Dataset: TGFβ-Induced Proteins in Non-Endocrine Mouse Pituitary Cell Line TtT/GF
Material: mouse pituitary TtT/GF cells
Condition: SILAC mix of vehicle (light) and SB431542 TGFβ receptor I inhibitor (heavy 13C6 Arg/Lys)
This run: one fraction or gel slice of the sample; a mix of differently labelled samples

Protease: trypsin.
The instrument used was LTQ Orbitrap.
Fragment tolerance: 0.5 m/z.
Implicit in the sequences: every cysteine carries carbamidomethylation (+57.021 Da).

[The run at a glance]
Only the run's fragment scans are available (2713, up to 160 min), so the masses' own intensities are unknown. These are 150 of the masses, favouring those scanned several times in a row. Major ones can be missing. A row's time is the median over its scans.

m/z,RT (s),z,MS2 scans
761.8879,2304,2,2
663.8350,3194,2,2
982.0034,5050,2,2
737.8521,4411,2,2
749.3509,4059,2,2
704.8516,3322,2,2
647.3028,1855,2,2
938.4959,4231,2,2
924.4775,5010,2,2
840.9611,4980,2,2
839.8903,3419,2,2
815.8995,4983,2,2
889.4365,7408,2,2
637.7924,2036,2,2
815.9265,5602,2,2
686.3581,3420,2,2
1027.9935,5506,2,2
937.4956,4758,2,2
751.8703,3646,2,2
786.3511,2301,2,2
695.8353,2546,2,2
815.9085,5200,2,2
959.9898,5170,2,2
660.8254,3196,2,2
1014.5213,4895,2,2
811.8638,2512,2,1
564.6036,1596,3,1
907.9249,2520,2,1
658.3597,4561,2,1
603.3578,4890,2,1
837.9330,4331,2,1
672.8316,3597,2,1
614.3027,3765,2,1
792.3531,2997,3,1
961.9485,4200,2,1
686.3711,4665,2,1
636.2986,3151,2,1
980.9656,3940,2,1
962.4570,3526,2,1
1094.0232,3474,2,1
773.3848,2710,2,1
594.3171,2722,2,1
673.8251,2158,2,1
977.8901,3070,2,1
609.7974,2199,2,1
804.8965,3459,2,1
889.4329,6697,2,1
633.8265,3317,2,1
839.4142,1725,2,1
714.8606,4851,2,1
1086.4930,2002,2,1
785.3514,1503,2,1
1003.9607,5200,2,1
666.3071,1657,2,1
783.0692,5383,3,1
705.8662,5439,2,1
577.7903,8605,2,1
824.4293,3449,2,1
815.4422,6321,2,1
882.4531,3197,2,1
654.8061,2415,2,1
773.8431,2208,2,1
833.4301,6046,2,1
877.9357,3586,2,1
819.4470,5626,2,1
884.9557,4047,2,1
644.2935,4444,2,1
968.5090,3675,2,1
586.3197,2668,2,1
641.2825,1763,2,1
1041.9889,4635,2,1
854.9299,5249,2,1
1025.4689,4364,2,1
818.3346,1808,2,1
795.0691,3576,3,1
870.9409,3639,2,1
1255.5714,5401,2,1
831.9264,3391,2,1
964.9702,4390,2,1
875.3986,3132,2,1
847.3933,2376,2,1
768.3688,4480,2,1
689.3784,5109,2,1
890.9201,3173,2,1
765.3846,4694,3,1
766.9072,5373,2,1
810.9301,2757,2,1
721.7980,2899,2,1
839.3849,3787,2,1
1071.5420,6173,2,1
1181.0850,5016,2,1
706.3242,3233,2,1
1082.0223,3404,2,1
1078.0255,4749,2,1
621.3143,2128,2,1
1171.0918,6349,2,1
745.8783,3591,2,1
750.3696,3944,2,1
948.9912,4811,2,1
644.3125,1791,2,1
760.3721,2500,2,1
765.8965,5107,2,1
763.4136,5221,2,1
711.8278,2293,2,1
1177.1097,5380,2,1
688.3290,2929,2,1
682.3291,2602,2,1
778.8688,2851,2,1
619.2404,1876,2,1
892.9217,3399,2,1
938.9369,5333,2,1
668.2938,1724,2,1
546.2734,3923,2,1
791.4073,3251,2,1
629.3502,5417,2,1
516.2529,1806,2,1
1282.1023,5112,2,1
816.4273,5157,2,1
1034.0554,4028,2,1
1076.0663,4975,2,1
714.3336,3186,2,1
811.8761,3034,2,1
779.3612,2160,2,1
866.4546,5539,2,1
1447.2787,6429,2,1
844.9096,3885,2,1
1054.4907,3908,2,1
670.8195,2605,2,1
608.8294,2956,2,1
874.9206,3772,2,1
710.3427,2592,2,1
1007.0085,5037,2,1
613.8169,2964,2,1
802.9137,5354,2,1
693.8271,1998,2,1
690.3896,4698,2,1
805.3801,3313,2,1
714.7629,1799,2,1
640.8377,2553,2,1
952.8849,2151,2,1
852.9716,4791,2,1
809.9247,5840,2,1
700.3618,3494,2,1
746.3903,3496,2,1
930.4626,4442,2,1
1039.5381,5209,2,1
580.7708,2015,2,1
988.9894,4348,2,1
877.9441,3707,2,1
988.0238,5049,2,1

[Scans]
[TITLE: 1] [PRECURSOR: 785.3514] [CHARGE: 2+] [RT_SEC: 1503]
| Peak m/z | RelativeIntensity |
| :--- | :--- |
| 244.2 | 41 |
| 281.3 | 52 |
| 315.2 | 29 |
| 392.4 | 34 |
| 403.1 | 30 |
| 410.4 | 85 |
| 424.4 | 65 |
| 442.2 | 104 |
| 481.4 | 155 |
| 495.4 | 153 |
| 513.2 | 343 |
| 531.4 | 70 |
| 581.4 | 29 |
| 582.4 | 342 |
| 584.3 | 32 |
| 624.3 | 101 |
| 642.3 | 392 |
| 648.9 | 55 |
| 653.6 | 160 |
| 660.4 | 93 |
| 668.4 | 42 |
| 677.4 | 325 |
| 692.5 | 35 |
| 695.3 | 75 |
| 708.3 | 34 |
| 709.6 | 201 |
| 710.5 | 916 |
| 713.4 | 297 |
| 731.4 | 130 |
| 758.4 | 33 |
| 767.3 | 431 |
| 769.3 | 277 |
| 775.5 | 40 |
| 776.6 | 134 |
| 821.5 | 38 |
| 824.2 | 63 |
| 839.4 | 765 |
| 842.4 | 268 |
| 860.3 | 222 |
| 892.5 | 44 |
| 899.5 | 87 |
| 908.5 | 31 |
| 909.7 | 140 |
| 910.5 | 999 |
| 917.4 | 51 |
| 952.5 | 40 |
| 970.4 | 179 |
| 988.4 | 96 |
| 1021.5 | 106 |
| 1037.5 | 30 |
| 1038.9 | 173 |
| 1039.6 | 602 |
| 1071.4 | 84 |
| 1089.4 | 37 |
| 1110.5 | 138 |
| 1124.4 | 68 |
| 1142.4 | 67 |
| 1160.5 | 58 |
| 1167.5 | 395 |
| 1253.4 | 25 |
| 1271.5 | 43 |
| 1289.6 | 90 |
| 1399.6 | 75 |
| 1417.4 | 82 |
Best candidate: ESGEGAEAEGATAEGAK[Label:13C(6)] (0.99)
Interpreted peaks: 281.3 y3+; 392.4 y4-H2O+; 403.1 b4+; 410.4 y4+; 442.2 b5-H2O+; 481.4 y5+; 513.2 b6-H2O+; 531.4 b6+; 582.4 y6+; 584.3 y13++; 642.3 b7-H2O+; 648.9 y14++; 653.6 y7+; 660.4 b7+; 668.4 y15-H2O++; 677.4 y15++; 692.5 y8-H2O+; 710.5 y8+; 713.4 b8-H2O+; 731.4 b8+; 776.6 precursor-H2O++; 821.5 y9-H2O+; 839.4 y9+; 842.4 b9-H2O+; 860.3 b9+; 892.5 y10-H2O+; 899.5 b10-H2O+; 910.5 y10+; 917.4 b10+; 970.4 b11-H2O+; 988.4 b11+; 1021.5 y11-H2O+; 1039.6 y11+; 1071.4 b12-H2O+; 1089.4 b12+; 1110.5 y12+; 1160.5 b13+; 1167.5 y13+; 1271.5 b14-H2O+; 1289.6 b14+; 1399.6 b16-H2O+; 1417.4 b16+

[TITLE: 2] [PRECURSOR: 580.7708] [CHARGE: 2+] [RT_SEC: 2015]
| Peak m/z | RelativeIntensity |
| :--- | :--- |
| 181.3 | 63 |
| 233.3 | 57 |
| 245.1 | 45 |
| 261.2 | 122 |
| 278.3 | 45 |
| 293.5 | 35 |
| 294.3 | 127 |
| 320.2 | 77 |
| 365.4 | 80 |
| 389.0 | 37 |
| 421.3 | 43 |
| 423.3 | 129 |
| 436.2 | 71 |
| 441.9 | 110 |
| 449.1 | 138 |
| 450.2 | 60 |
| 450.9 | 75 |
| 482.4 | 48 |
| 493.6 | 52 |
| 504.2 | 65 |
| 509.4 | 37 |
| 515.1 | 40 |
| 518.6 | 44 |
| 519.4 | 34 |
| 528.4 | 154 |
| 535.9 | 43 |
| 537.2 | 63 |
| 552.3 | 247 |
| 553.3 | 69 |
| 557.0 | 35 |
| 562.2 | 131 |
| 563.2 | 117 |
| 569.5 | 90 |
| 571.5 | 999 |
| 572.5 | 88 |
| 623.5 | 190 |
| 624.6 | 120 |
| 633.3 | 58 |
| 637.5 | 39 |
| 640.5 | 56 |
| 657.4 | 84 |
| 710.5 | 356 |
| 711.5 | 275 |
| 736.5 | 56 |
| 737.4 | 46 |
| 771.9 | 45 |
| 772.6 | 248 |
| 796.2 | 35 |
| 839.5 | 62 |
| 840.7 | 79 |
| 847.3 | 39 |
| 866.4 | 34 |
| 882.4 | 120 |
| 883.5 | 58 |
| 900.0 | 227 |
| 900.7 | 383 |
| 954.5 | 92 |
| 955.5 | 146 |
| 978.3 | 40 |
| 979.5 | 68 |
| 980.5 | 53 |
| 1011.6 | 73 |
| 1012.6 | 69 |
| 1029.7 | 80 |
Best candidate: MEQDEYALR[Label:13C(6)] (0.99)
Interpreted peaks: 181.3 y1+; 233.3 a2+; 261.2 b2+; 294.3 y2+; 365.4 y3+; 441.9 y7-H2O++; 450.9 y7++; 504.2 b4+; 528.4 y4+; 571.5 precursor-H2O++; 633.3 b5+; 640.5 y5-NH3+; 657.4 y5+; 772.6 y6+; 882.4 y7-H2O+; 900.7 y7+; 1011.6 y8-H2O+; 1029.7 y8+

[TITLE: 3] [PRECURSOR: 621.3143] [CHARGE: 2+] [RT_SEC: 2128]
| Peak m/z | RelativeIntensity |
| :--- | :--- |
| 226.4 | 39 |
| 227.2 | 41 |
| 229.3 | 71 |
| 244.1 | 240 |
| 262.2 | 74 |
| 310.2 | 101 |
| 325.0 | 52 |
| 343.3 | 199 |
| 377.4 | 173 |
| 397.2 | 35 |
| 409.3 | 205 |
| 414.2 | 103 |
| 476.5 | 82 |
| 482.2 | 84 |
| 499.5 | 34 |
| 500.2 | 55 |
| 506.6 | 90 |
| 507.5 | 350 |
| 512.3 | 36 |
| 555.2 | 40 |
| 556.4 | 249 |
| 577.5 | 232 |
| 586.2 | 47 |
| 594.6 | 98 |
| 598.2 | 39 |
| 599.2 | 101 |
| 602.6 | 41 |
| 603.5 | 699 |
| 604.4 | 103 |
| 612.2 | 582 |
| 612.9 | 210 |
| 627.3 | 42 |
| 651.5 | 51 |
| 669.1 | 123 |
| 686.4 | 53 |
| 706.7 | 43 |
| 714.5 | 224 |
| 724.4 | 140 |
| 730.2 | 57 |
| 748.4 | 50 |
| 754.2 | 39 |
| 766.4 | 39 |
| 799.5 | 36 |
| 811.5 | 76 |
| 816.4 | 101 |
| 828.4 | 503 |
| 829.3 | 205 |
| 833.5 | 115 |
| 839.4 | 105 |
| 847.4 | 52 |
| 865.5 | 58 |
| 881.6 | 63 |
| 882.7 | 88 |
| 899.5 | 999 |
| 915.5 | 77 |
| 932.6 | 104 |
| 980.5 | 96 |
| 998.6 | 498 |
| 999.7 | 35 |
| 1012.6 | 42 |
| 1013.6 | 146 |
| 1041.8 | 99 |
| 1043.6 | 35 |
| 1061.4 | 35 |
Best candidate: DQVANSAFVER[Label:13C(6)] (0.99)
Interpreted peaks: 227.2 b2-NH3+; 244.1 b2+; 310.2 y2+; 343.3 b3+; 397.2 b4-NH3+; 409.3 y3+; 414.2 b4+; 556.4 y4+; 612.2 precursor-H2O++; 686.4 b7+; 714.5 y6+; 811.5 y7-NH3+; 816.4 b8-NH3+; 828.4 y7+; 829.3 y7+ isotope; 833.5 b8+; 881.6 y8-H2O+; 899.5 y8+; 915.5 b9-NH3+; 932.6 b9+; 998.6 y9+; 999.7 y9+ isotope; 1043.6 b10-H2O+

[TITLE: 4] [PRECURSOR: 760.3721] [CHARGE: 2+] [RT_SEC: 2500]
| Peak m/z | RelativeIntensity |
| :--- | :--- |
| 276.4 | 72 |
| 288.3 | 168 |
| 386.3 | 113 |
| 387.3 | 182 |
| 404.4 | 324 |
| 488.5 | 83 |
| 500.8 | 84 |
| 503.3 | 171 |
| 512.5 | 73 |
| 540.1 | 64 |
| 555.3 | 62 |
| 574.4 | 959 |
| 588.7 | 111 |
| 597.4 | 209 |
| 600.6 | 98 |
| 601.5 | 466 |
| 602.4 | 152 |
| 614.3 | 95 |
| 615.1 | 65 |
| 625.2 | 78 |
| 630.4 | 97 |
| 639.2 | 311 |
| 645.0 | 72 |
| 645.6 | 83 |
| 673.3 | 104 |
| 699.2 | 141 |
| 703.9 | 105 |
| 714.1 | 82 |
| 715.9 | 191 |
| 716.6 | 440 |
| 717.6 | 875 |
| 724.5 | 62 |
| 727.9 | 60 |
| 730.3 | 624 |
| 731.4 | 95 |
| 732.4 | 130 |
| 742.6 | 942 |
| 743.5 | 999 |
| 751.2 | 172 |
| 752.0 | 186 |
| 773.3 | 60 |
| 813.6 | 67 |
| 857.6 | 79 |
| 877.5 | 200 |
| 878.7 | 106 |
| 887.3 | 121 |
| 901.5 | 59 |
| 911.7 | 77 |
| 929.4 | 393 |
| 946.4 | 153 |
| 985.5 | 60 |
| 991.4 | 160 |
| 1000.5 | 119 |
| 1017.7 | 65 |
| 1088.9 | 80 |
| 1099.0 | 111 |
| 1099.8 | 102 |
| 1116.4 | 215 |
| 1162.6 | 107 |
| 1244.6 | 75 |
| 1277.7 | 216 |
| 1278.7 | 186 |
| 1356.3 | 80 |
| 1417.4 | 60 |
Best candidate: IEDGNNFGVAVQEK (0.99)
Interpreted peaks: 276.4 y2+; 386.3 y3-H2O+; 387.3 a4+ or y3-NH3+; 404.4 y3+; 503.3 y4+; 574.4 y5+; 625.2 b6-H2O+; 630.4 y12-H2O++; 639.2 y12++; 673.3 y6+; 703.9 y13++; 730.3 y7+; 731.4 y7+ isotope; 751.2 precursor-H2O++; 773.3 b7-NH3+; 877.5 y8+; 929.4 b9-NH3+; 946.4 b9+; 991.4 y9+; 1000.5 b10-NH3+; 1017.7 b10+; 1116.4 b11+; 1162.6 y11+; 1244.6 b12+; 1277.7 y12+; 1278.7 y12+ isotope

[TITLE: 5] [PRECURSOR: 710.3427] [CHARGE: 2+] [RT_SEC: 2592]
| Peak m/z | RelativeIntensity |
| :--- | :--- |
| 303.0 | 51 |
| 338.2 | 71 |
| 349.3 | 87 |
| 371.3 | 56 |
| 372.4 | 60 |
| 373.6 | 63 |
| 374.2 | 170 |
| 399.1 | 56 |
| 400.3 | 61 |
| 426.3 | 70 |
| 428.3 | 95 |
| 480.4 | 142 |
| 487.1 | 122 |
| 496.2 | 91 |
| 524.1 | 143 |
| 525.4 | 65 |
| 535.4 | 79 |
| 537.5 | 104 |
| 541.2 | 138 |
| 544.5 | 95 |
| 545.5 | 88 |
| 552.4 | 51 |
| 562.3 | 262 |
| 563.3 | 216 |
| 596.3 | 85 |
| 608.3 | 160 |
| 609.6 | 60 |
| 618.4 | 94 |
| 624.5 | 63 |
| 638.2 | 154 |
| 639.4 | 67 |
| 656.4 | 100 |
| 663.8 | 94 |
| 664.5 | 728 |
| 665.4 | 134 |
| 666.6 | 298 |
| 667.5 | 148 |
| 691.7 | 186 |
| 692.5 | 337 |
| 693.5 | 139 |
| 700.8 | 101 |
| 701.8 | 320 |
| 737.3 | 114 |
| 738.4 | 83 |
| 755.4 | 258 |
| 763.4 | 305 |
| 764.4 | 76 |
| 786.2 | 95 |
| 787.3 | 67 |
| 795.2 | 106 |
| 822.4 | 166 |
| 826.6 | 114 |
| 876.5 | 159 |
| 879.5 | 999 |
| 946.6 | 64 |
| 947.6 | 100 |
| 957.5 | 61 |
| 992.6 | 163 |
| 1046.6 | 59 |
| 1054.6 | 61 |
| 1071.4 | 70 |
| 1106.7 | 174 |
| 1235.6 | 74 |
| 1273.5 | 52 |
Best candidate: IAENLGDVQMSDK (0.99)
Interpreted peaks: 349.3 y3+; 400.3 a4+; 428.3 b4+; 480.4 y4+; 608.3 y5+; 618.4 y11++; 701.8 precursor-H2O++; 822.4 y7+; 879.5 y8+; 992.6 y9+; 1054.6 b10-NH3+; 1106.7 y10+; 1235.6 y11+

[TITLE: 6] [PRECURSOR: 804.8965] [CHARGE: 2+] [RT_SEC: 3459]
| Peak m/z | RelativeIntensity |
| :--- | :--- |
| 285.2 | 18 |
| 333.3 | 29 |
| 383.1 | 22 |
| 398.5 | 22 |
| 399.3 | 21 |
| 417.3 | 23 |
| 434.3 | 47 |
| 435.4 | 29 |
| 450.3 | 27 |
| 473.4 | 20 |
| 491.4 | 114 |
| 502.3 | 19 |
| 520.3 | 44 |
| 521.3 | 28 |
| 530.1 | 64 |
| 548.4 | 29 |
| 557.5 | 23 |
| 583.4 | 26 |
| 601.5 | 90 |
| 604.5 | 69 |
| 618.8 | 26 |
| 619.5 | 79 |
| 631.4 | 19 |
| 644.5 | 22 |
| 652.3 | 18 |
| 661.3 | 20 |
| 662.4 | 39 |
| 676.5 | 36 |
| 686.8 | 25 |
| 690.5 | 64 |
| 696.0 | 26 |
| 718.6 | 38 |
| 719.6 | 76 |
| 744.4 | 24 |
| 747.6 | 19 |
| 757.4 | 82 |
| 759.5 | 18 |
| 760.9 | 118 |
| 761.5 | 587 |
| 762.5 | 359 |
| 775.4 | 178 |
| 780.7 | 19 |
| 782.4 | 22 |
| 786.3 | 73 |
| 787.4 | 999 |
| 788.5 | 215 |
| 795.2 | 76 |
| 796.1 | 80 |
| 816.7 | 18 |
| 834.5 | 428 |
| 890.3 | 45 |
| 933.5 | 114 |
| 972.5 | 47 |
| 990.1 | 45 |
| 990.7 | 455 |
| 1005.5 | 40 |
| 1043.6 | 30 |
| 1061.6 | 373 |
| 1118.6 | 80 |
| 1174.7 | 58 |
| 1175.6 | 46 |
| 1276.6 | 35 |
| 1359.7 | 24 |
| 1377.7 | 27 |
Best candidate: FASEIAGVDDLGTTGR (0.99)
Interpreted peaks: 333.3 y3+; 434.3 y4+; 473.4 y5-H2O+; 491.4 y5+; 520.3 a5+; 548.4 b5+; 601.5 b6-H2O+; 604.5 y6+; 619.5 b6+; 676.5 b7+; 696.0 y14++; 719.6 y7+; 757.4 b8-H2O+; 775.4 b8+; 796.1 precursor-H2O++; 834.5 y8+; 890.3 b9+; 933.5 y9+; 972.5 y10-H2O+; 990.7 y10+; 1005.5 b10+; 1043.6 y11-H2O+; 1061.6 y11+; 1118.6 b11+; 1174.7 y12+; 1276.6 b13+; 1359.7 b14-H2O+; 1377.7 b14+

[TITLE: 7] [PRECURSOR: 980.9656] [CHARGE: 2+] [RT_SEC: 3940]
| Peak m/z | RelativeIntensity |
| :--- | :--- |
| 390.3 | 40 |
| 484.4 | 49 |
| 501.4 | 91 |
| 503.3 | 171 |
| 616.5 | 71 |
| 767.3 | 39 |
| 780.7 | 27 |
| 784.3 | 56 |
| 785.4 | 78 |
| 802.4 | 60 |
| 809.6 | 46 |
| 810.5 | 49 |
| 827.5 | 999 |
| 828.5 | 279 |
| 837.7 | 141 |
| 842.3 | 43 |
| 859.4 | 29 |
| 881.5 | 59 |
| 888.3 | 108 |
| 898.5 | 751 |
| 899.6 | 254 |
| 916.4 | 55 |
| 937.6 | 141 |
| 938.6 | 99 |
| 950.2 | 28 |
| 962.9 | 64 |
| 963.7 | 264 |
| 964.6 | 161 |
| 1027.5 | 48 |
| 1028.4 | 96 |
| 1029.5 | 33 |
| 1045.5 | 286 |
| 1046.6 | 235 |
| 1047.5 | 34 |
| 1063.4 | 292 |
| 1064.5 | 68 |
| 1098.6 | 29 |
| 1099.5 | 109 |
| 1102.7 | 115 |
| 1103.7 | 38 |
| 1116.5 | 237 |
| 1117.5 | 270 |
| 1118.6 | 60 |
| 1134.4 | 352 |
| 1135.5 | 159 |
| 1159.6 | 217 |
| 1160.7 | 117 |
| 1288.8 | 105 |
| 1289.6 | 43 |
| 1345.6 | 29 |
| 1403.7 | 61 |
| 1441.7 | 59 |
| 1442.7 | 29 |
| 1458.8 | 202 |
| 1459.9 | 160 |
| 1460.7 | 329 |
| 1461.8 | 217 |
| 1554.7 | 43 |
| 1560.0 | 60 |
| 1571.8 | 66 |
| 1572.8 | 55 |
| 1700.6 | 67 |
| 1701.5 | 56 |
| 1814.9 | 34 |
Best candidate: DATNVGDEGGFAPNILENK (0.99)
Interpreted peaks: 390.3 y3+; 484.4 b5-NH3+; 501.4 b5+; 503.3 y4+; 616.5 y5+; 784.3 b8-H2O+; 785.4 b8-NH3+; 802.4 b8+; 809.6 y7-H2O+; 810.5 y7-NH3+; 827.5 y7+; 828.5 y7+ isotope; 837.7 y16++; 842.3 b9-NH3+; 859.4 b9+; 881.5 y8-NH3+; 888.3 y17++ or a10+; 898.5 y8+; 899.6 y8+ isotope; 916.4 b10+; 1027.5 y9-H2O+; 1045.5 y9+; 1046.6 y9+ isotope; 1063.4 b11+; 1064.5 b11+ isotope; 1102.7 y10+; 1103.7 y10+ isotope; 1116.5 b12-H2O+; 1117.5 b12-NH3+; 1118.6 b12-NH3+ isotope; 1134.4 b12+; 1135.5 b12+ isotope; 1159.6 y11+; 1160.7 y11+ isotope; 1288.8 y12+; 1289.6 y12+ isotope; 1345.6 b14+; 1403.7 y13+; 1441.7 b15-NH3+; 1458.8 b15+; 1459.9 b15+ isotope; 1460.7 y14+; 1461.8 y14+ isotope; 1554.7 b16-NH3+; 1571.8 b16+; 1572.8 b16+ isotope; 1814.9 b18+

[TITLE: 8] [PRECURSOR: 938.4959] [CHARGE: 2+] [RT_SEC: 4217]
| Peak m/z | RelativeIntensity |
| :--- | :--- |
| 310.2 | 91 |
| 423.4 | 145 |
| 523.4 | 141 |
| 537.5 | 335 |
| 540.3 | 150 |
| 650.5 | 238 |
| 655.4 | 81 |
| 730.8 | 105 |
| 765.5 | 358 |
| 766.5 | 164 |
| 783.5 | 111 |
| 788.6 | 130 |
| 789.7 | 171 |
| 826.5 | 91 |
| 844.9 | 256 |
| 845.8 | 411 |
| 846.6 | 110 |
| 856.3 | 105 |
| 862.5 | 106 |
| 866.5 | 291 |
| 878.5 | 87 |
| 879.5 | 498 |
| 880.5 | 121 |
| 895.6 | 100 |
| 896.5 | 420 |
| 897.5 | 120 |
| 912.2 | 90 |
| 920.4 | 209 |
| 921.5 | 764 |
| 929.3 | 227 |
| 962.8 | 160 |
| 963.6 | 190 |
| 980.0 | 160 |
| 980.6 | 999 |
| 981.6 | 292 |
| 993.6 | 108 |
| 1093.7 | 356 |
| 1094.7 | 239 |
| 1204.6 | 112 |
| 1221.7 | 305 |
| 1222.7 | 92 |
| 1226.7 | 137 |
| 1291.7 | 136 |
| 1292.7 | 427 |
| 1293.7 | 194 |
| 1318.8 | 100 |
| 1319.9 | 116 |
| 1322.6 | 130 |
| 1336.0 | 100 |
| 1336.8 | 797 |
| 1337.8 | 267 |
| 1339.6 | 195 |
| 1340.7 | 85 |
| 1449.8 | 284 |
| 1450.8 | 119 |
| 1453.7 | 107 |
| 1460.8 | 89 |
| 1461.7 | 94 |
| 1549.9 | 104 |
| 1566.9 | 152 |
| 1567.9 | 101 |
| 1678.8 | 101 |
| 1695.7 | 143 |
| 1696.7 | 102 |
Best candidate: ANLQIDQINTDLNLER[Label:13C(6)] (0.99)
Interpreted peaks: 310.2 y2+; 423.4 y3+; 523.4 b5-NH3+; 537.5 y4+; 540.3 b5+; 650.5 y5+; 655.4 b6+; 765.5 y6+; 783.5 b7+; 789.7 y13++; 845.8 y14++; 866.5 y7+; 878.5 b8-H2O+; 879.5 b8-NH3+; 880.5 b8-NH3+ isotope; 896.5 b8+; 897.5 b8+ isotope; 980.6 y8+; 981.6 y8+ isotope; 993.6 b9-NH3+; 1093.7 y9+; 1094.7 y9+ isotope; 1221.7 y10+; 1222.7 y10+ isotope; 1226.7 b11+; 1322.6 b12-NH3+; 1336.8 y11+; 1337.8 y11+ isotope; 1339.6 b12+; 1340.7 b12+ isotope; 1449.8 y12+; 1450.8 y12+ isotope; 1453.7 b13+; 1549.9 b14-NH3+; 1566.9 b14+; 1567.9 b14+ isotope; 1678.8 b15-NH3+

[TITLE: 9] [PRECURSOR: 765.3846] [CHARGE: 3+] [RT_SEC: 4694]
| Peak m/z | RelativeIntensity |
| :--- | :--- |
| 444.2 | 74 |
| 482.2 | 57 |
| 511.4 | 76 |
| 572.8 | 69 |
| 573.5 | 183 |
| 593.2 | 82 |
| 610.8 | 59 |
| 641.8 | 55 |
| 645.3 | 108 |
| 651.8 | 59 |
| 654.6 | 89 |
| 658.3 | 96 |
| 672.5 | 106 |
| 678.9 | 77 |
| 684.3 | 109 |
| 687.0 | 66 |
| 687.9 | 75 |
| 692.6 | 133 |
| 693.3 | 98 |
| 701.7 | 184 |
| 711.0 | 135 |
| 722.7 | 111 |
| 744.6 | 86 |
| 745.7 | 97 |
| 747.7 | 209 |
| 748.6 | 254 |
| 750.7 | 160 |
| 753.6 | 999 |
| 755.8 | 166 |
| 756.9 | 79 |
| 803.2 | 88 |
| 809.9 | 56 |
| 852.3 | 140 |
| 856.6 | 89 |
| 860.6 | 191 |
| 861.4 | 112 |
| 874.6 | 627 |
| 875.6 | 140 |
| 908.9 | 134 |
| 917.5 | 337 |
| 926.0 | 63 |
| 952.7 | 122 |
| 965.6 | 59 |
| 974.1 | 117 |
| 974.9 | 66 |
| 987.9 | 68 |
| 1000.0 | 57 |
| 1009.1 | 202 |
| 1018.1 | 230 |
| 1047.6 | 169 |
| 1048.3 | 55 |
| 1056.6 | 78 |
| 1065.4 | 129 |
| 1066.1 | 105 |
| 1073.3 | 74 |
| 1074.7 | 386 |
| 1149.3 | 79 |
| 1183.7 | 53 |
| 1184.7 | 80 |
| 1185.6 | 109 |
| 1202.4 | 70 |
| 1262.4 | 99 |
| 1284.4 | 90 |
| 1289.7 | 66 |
Best candidate: EAFLNTEDKGDSLDSVEALIK (0.99)
Interpreted peaks: 573.5 y5+; 610.8 b11++; 645.3 b12-H2O++; 654.6 b12++ or y6-H2O+; 658.3 b6-H2O+; 672.5 y6+; 687.9 y13++; 711.0 b13++; 722.7 y20+++; 745.7 y14++; 809.9 y15++; 856.6 y8-H2O+; 860.6 y16++; 874.6 y8+; 875.6 y8+ isotope; 917.5 y17++; 926.0 b17++; 952.7 b18-H2O++; 974.1 y18++; 1009.1 b19-H2O++; 1018.1 b19++; 1047.6 y19++; 1074.7 y10+ or b20++; 1289.7 b12-H2O+

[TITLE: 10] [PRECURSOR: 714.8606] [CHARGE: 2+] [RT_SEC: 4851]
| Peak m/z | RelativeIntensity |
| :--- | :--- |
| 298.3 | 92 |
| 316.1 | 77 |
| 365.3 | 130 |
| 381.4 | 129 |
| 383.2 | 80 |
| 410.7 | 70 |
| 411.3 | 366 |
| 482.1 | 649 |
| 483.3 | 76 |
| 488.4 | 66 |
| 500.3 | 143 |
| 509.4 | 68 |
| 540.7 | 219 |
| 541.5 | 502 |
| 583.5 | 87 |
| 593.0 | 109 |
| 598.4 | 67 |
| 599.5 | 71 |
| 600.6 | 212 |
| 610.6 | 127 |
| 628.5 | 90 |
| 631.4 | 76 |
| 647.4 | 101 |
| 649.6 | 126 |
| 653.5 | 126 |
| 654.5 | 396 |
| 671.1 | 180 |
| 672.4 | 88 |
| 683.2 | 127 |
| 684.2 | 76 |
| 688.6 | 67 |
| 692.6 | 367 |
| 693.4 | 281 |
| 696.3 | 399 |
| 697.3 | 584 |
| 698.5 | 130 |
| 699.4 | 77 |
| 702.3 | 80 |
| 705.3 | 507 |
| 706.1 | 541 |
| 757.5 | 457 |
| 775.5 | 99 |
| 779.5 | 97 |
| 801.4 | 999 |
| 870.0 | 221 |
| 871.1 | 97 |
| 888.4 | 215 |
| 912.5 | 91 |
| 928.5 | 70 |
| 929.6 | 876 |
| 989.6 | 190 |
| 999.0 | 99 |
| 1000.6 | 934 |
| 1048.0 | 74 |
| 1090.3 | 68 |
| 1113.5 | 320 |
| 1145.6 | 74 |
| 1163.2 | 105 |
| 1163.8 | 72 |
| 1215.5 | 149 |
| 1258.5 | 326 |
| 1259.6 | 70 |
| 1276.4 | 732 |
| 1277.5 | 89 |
Best candidate: EGEIAQFLCDIK[Label:13C(6)] (0.99)
Interpreted peaks: 298.3 b3-H2O+; 316.1 b3+; 381.4 y3+; 411.3 b4-H2O+; 500.3 b5+; 541.5 y4+; 628.5 b6+; 654.5 y5+; 706.1 precursor-H2O++; 757.5 b7-H2O+; 775.5 b7+; 801.4 y6+; 888.4 b8+; 912.5 y7-NH3+; 929.6 y7+; 1000.6 y8+; 1113.5 y9+; 1145.6 b10-H2O+; 1163.8 b10+

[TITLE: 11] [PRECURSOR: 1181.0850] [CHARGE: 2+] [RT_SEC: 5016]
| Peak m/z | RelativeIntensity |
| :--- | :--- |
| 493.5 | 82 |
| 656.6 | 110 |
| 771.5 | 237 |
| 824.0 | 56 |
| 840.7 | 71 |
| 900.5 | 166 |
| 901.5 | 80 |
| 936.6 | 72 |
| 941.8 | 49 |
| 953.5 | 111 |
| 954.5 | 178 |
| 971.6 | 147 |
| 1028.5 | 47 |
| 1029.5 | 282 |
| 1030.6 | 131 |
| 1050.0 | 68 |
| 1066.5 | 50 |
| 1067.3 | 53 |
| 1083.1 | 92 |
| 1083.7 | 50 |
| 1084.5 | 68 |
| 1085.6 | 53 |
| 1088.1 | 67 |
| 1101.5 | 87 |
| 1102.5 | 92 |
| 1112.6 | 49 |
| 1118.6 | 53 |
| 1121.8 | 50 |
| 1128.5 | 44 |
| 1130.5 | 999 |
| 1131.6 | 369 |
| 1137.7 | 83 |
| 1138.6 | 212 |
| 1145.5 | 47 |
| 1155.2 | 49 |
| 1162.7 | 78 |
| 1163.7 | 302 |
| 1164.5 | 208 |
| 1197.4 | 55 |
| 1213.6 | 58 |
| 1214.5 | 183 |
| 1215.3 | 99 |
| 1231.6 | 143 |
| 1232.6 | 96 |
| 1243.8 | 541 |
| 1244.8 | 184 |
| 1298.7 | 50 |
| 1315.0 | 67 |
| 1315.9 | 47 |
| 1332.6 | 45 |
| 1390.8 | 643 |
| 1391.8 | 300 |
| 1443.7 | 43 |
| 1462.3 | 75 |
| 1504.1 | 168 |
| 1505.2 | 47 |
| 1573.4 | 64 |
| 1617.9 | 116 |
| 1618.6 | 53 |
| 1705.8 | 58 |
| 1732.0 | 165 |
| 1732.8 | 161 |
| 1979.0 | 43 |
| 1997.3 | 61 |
Best candidate: SVNESLNNLFITEEDYQALR[Label:13C(6)] (0.99)
Interpreted peaks: 493.5 y4+; 656.6 y5+; 771.5 y6+; 900.5 y7+; 901.5 y7+ isotope; 953.5 b9-H2O+; 954.5 b9-NH3+; 971.6 b9+; 1029.5 y8+; 1030.6 y8+ isotope; 1088.1 y18++; 1101.5 b10-NH3+; 1112.6 y9-H2O+; 1118.6 b10+; 1130.5 y9+; 1131.6 y9+ isotope; 1137.7 y19++; 1213.6 b11-H2O+; 1214.5 b11-NH3+; 1231.6 b11+; 1232.6 b11+ isotope; 1243.8 y10+; 1244.8 y10+ isotope; 1332.6 b12+; 1390.8 y11+; 1391.8 y11+ isotope; 1443.7 b13-H2O+; 1504.1 y12+; 1505.2 y12+ isotope; 1617.9 y13+; 1705.8 b15+; 1732.0 y14+; 1732.8 y14+ isotope; 1979.0 b17-H2O+

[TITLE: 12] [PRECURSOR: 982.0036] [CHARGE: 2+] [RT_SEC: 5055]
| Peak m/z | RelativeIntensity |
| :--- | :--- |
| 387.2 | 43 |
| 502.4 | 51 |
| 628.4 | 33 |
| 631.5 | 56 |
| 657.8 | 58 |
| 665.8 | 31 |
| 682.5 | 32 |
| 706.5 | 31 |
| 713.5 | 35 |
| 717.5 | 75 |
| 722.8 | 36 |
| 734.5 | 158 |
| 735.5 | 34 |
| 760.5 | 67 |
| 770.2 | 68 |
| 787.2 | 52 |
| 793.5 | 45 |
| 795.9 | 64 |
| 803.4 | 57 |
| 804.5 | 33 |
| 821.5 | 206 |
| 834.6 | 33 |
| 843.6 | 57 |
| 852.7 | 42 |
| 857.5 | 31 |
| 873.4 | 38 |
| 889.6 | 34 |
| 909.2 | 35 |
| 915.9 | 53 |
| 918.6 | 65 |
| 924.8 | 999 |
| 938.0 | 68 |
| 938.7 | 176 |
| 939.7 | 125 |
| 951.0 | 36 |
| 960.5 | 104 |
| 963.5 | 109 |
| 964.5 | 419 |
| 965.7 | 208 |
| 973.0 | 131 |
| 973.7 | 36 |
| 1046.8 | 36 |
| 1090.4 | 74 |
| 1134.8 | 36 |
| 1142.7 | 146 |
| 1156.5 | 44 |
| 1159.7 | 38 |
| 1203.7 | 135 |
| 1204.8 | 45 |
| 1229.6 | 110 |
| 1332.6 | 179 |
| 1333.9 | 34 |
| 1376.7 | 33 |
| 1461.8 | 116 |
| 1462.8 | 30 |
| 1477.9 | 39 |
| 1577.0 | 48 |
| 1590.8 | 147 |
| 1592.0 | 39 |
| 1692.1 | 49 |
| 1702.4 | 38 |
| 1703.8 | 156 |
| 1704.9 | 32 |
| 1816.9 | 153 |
Best candidate: DRDVTFSPATIEEELIK (0.99)
Interpreted peaks: 387.2 b3+; 502.4 y4+; 631.5 y5+; 706.5 a6+; 717.5 b6-NH3+; 734.5 b6+; 735.5 b6+ isotope; 760.5 y6+; 793.5 a7+; 803.4 b7-H2O+; 821.5 b7+; 873.4 y7+; 918.6 b8+; 924.8 y16++; 973.0 precursor-H2O++; 1090.4 b10+; 1142.7 y10+; 1203.7 b11+; 1204.8 b11+ isotope; 1229.6 y11+; 1332.6 b12+; 1376.7 y12+; 1461.8 b13+; 1462.8 b13+ isotope; 1477.9 y13+; 1577.0 y14+; 1590.8 b14+; 1592.0 b14+ isotope; 1692.1 y15+; 1703.8 b15+; 1704.9 b15+ isotope; 1816.9 b16+

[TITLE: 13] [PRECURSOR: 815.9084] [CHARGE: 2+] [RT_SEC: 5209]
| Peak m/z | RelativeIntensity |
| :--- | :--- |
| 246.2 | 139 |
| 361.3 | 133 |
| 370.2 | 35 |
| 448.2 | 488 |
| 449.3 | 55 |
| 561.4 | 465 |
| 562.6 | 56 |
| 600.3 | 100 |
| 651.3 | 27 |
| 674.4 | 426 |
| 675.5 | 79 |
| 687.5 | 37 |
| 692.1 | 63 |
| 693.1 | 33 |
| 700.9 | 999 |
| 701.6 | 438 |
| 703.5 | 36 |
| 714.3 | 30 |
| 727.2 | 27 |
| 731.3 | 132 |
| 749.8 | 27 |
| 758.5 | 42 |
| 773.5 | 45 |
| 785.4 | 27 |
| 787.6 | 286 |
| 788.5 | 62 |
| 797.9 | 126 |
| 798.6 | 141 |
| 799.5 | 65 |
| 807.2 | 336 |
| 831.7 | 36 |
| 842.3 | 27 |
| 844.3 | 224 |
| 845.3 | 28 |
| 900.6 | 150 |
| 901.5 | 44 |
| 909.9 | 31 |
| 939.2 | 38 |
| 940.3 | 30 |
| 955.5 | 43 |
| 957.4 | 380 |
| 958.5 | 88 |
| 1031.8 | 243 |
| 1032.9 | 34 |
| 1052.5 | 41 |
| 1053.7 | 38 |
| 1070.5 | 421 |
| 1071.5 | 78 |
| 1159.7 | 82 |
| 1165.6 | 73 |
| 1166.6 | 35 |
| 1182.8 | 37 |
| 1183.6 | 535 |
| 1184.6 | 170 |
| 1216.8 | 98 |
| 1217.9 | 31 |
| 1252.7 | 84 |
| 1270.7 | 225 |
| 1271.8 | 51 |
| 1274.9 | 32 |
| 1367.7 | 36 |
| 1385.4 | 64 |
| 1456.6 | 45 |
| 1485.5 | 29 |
Best candidate: DDPSGQMLLLLSDAR (0.99)
Interpreted peaks: 246.2 y2+; 361.3 y3+; 448.2 y4+; 449.3 y4+ isotope; 561.4 y5+; 562.6 y5+ isotope; 600.3 b6+; 674.4 y6+; 675.5 y6+ isotope; 700.9 y13++; 714.3 b7-NH3+; 731.3 b7+; 758.5 y14++; 787.6 y7+; 788.5 y7+ isotope; 807.2 precursor-H2O++; 844.3 b8+; 845.3 b8+ isotope; 900.6 y8+; 901.5 y8+ isotope; 957.4 b9+; 958.5 b9+ isotope; 1031.8 y9+; 1032.9 y9+ isotope; 1052.5 b10-H2O+; 1070.5 b10+; 1071.5 b10+ isotope; 1159.7 y10+; 1165.6 b11-H2O+; 1183.6 b11+; 1184.6 b11+ isotope; 1216.8 y11+; 1217.9 y11+ isotope; 1252.7 b12-H2O+; 1270.7 b12+; 1271.8 b12+ isotope; 1367.7 b13-H2O+; 1456.6 b14+

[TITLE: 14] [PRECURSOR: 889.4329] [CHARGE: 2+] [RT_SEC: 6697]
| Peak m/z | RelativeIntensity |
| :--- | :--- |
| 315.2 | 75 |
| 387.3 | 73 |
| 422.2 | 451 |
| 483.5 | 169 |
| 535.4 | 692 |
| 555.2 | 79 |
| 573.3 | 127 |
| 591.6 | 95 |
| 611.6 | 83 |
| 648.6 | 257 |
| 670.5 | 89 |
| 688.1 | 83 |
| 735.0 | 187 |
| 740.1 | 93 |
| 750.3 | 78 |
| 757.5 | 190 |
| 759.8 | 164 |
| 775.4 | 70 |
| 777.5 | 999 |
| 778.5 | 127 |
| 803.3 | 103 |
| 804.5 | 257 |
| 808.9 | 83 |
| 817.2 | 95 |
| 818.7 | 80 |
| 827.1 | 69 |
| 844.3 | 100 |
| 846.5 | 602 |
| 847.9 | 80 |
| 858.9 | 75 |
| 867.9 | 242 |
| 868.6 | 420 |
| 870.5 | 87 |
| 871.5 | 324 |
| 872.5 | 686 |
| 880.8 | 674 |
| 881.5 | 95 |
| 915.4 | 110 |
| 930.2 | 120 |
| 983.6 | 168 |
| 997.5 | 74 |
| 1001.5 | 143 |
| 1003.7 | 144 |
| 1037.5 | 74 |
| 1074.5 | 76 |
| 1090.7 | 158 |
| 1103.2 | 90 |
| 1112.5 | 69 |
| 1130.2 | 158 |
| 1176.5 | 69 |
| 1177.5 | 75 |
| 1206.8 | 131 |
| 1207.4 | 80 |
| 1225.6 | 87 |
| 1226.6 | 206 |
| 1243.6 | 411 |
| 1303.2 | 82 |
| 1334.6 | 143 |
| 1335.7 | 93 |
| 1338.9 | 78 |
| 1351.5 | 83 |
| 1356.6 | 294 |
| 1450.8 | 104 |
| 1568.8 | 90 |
Best candidate: GLGTDEDSLIEIICSR (0.99)
Interpreted peaks: 422.2 y3+; 535.4 y4+; 555.2 b6-H2O+; 573.3 b6+; 648.6 y5+; 670.5 b7-H2O+; 688.1 b7+; 775.4 b8+; 777.5 y6+; 778.5 y6+ isotope; 804.5 y14++; 870.5 b9-H2O+; 872.5 y7-H2O+; 880.8 precursor-H2O++; 983.6 b10-H2O+; 1001.5 b10+; 1003.7 y8+; 1090.7 y9+; 1112.5 b11-H2O+; 1225.6 b12-H2O+; 1243.6 b12+; 1334.6 y11+; 1335.7 y11+ isotope; 1338.9 b13-H2O+; 1356.6 b13+

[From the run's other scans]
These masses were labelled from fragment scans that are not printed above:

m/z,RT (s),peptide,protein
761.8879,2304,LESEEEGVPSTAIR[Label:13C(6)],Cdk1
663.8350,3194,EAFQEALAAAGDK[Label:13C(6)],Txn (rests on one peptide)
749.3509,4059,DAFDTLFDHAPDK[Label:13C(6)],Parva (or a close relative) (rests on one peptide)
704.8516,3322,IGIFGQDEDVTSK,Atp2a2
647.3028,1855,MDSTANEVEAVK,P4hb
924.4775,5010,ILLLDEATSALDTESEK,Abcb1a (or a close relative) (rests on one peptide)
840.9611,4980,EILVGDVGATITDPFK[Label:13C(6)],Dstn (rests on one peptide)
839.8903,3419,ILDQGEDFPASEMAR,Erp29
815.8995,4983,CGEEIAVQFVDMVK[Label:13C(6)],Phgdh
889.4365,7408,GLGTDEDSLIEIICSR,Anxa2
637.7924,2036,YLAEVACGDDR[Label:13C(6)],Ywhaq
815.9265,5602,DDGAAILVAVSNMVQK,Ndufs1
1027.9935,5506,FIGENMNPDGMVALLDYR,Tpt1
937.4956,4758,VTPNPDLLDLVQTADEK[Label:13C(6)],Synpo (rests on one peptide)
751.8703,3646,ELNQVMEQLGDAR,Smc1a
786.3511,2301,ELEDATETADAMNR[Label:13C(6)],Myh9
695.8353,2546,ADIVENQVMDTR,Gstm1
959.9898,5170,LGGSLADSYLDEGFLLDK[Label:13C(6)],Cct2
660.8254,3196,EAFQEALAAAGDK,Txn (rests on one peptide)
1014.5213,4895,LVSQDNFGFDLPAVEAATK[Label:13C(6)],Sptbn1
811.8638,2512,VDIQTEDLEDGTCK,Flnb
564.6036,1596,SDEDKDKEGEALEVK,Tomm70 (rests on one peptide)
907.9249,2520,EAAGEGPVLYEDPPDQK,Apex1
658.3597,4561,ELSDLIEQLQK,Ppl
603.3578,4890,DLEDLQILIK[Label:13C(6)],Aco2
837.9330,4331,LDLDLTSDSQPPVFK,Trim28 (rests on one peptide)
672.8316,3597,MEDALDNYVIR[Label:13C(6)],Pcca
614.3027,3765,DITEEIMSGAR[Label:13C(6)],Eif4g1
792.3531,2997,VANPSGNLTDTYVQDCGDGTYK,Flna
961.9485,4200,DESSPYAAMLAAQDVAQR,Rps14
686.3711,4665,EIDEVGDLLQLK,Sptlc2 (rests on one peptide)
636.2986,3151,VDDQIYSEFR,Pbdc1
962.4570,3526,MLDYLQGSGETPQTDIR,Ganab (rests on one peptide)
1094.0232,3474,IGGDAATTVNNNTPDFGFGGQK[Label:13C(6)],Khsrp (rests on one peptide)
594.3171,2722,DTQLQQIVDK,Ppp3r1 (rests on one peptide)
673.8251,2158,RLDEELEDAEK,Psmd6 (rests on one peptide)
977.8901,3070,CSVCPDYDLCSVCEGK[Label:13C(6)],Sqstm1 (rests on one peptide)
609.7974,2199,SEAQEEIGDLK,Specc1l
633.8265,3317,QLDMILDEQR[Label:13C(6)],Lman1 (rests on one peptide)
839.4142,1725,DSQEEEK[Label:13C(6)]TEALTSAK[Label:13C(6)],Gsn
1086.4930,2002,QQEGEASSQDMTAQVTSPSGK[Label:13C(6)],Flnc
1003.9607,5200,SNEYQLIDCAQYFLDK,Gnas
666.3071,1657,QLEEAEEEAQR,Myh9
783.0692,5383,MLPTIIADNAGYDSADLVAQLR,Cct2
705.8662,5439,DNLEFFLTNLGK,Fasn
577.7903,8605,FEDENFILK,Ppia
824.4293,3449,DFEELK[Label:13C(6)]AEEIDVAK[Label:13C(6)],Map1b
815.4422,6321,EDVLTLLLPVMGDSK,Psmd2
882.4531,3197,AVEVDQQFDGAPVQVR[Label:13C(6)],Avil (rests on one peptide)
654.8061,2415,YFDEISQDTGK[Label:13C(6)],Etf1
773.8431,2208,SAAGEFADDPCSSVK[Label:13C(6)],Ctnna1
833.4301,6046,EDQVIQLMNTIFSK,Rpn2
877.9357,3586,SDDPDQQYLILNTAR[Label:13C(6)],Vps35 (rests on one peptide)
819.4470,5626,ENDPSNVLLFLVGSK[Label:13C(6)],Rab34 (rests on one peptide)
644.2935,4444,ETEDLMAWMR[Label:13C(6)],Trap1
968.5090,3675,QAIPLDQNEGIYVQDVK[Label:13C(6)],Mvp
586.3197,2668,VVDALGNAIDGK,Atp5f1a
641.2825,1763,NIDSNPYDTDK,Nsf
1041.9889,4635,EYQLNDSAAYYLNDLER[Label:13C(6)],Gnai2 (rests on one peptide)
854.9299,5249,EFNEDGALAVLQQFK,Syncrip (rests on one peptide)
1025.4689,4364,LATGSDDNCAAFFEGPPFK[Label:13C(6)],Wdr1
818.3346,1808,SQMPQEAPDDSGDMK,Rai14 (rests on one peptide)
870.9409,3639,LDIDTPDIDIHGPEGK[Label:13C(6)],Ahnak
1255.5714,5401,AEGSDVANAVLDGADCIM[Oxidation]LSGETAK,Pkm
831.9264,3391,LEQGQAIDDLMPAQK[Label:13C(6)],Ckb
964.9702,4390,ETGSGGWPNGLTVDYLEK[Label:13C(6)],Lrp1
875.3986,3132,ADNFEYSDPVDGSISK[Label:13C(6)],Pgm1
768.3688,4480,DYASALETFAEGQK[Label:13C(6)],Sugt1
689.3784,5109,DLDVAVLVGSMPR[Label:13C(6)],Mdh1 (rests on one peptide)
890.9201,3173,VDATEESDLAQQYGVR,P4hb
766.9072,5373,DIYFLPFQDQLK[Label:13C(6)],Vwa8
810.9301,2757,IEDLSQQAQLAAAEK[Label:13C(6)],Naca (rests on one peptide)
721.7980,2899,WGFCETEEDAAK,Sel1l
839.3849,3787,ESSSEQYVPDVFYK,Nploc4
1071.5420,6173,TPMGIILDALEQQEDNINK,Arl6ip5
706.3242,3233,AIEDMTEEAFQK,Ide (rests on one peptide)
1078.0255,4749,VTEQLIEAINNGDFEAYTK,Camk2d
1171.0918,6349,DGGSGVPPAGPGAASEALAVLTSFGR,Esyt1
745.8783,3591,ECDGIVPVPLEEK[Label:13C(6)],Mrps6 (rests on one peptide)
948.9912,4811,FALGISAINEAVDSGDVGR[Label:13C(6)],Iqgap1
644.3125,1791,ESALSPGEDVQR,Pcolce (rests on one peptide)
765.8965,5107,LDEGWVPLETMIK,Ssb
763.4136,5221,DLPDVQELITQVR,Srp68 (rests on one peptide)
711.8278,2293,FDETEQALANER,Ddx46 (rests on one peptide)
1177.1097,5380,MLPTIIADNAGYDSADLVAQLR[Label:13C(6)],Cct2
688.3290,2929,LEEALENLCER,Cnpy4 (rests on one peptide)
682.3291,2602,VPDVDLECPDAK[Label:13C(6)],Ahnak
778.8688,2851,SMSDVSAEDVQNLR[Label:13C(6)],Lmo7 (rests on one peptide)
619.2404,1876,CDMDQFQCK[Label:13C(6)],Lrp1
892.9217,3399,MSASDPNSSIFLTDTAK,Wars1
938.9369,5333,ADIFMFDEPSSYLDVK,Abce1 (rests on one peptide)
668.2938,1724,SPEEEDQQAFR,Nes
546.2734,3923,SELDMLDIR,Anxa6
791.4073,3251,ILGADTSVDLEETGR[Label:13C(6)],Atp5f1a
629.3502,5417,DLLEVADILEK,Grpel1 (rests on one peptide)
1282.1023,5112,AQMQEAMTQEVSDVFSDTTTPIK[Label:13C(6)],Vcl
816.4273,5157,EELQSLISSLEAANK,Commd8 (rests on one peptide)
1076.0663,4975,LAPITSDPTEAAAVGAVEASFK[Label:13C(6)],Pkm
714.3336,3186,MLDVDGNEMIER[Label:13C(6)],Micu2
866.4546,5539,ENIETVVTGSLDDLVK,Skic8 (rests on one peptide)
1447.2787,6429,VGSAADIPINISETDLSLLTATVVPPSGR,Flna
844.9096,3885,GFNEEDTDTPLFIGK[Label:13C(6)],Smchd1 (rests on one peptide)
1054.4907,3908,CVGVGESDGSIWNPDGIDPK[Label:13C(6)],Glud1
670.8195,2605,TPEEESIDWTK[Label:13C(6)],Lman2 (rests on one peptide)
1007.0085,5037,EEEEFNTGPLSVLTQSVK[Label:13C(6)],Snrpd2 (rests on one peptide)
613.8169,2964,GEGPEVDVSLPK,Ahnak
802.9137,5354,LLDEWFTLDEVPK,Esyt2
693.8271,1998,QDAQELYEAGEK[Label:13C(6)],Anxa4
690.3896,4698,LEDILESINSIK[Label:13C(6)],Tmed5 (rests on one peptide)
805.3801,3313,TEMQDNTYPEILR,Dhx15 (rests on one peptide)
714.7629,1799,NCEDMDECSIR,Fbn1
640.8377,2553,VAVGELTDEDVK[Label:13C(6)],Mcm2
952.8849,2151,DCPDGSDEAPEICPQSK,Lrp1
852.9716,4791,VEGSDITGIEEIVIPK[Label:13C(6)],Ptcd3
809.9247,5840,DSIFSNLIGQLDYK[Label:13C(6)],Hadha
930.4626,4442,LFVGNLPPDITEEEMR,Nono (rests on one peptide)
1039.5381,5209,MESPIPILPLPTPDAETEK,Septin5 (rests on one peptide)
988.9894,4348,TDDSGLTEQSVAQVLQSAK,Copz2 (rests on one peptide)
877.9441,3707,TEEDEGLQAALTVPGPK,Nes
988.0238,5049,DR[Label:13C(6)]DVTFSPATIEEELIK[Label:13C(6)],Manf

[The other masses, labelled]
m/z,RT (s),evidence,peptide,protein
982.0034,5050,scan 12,DRDVTFSPATIEEELIK,Manf
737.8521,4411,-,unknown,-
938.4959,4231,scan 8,ANLQIDQINTDLNLER[Label:13C(6)],Myh9
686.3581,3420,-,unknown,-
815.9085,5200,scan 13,DDPSGQMLLLLSDAR,Plec
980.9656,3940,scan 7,DATNVGDEGGFAPNILENK,Eno1
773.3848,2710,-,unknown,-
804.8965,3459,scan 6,FASEIAGVDDLGTTGR,Ndufs1
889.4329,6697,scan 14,GLGTDEDSLIEIICSR,Anxa2
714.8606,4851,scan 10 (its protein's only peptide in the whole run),EGEIAQFLCDIK[Label:13C(6)],Aip (rests on one peptide)
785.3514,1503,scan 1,ESGEGAEAEGATAEGAK[Label:13C(6)],Marcks
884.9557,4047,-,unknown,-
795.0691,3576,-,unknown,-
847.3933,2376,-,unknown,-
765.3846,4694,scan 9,EAFLNTEDKGDSLDSVEALIK,Sptan1
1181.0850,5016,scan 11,SVNESLNNLFITEEDYQALR[Label:13C(6)],Cltc
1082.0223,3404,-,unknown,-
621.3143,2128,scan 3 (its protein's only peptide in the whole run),DQVANSAFVER[Label:13C(6)],Hsp90aa1 (rests on one peptide)
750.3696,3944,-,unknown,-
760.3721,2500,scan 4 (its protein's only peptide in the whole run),IEDGNNFGVAVQEK,Psme1 (rests on one peptide)
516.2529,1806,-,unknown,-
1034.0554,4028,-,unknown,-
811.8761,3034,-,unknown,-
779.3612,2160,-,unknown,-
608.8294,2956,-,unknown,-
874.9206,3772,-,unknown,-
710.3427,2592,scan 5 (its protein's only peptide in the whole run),IAENLGDVQMSDK,Clpb (rests on one peptide)
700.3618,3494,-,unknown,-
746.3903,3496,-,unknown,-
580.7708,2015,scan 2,MEQDEYALR[Label:13C(6)],Hadhb

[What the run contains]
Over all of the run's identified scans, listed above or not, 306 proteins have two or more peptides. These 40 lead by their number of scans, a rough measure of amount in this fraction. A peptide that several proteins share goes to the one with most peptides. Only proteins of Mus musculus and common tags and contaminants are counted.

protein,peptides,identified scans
"AHNAK nucleoprotein (Ahnak, E9Q616)",35,53
"Vimentin (Vim, P20152)",7,43
"Myosin-9 (Myh9, Q8VDD5)",16,30
"Spectrin beta chain, non-erythrocytic 1 (Sptbn1, Q62261)",14,26
"Plectin (Plec, Q9QXS1)",14,25
"Nestin (Nes, Q6P5H2)",14,22
"Filamin-A (Flna, Q8BTM8)",9,22
"Filamin-B (Flnb, Q80X90)",13,20
"Annexin A2 (Anxa2, P07356)",7,17
"60 kDa heat shock protein, mitochondrial (Hspd1, P63038)",8,15
"Fibrillin-1 (Fbn1, Q61554)",10,14
"Pyruvate kinase PKM (Pkm, P52480)",8,14
"Fibronectin (Fn1, P11276)",7,13
"Spectrin alpha chain, non-erythrocytic 1 (Sptan1, P16546)",9,12
"T-complex protein 1 subunit beta (Cct2, P80314)",6,12
"Clathrin heavy chain 1 (Cltc, Q68FD5)",8,11
"Ubiquitin-like modifier-activating enzyme 1 (Uba1, Q02053)",6,11
"Talin-1 (Tln1, P26039)",5,11
"Actin, cytoplasmic 2 (Actg1, P63260) (or a close relative)",3,11
"Periplakin (Ppl, Q9R269)",9,10
"Vinculin (Vcl, Q64727)",7,10
"Elongation factor 2 (Eef2, P58252)",6,10
"Calumenin (Calu, O35887)",6,10
"Ras GTPase-activating-like protein IQGAP1 (Iqgap1, Q9JKF1)",5,10
"Prolow-density lipoprotein receptor-related protein 1 (Lrp1, Q91ZX7)",6,9
"Annexin A1 (Anxa1, P10107)",6,9
"Prelamin-A/C (Lmna, P48678)",5,9
"Heat shock protein HSP 90-beta (Hsp90ab1, P11499)",5,9
"Alpha-actinin-1 (Actn1, Q7TPR4)",6,8
"Filamin-C (Flnc, Q8VHX6)",6,8
"Fatty acid synthase (Fasn, P19096)",6,8
"Utrophin (Utrn, E9Q6R7)",6,8
"Sodium/potassium-transporting ATPase subunit alpha-1 (Atp1a1, Q8VDN2)",5,8
"Endoplasmic reticulum chaperone BiP (Hspa5, P20029)",5,8
"Annexin A4 (Anxa4, P97429)",5,8
"Laminin subunit gamma-1 (Lamc1, P02468)",5,8
"T-complex protein 1 subunit delta (Cct4, P80315)",5,8
"Prolyl endopeptidase (Prep, Q9QUR6)",4,8
"Endoplasmin (Hsp90b1, P08113)",4,8
"26S proteasome regulatory subunit 7 (Psmc2, P46471)",5,7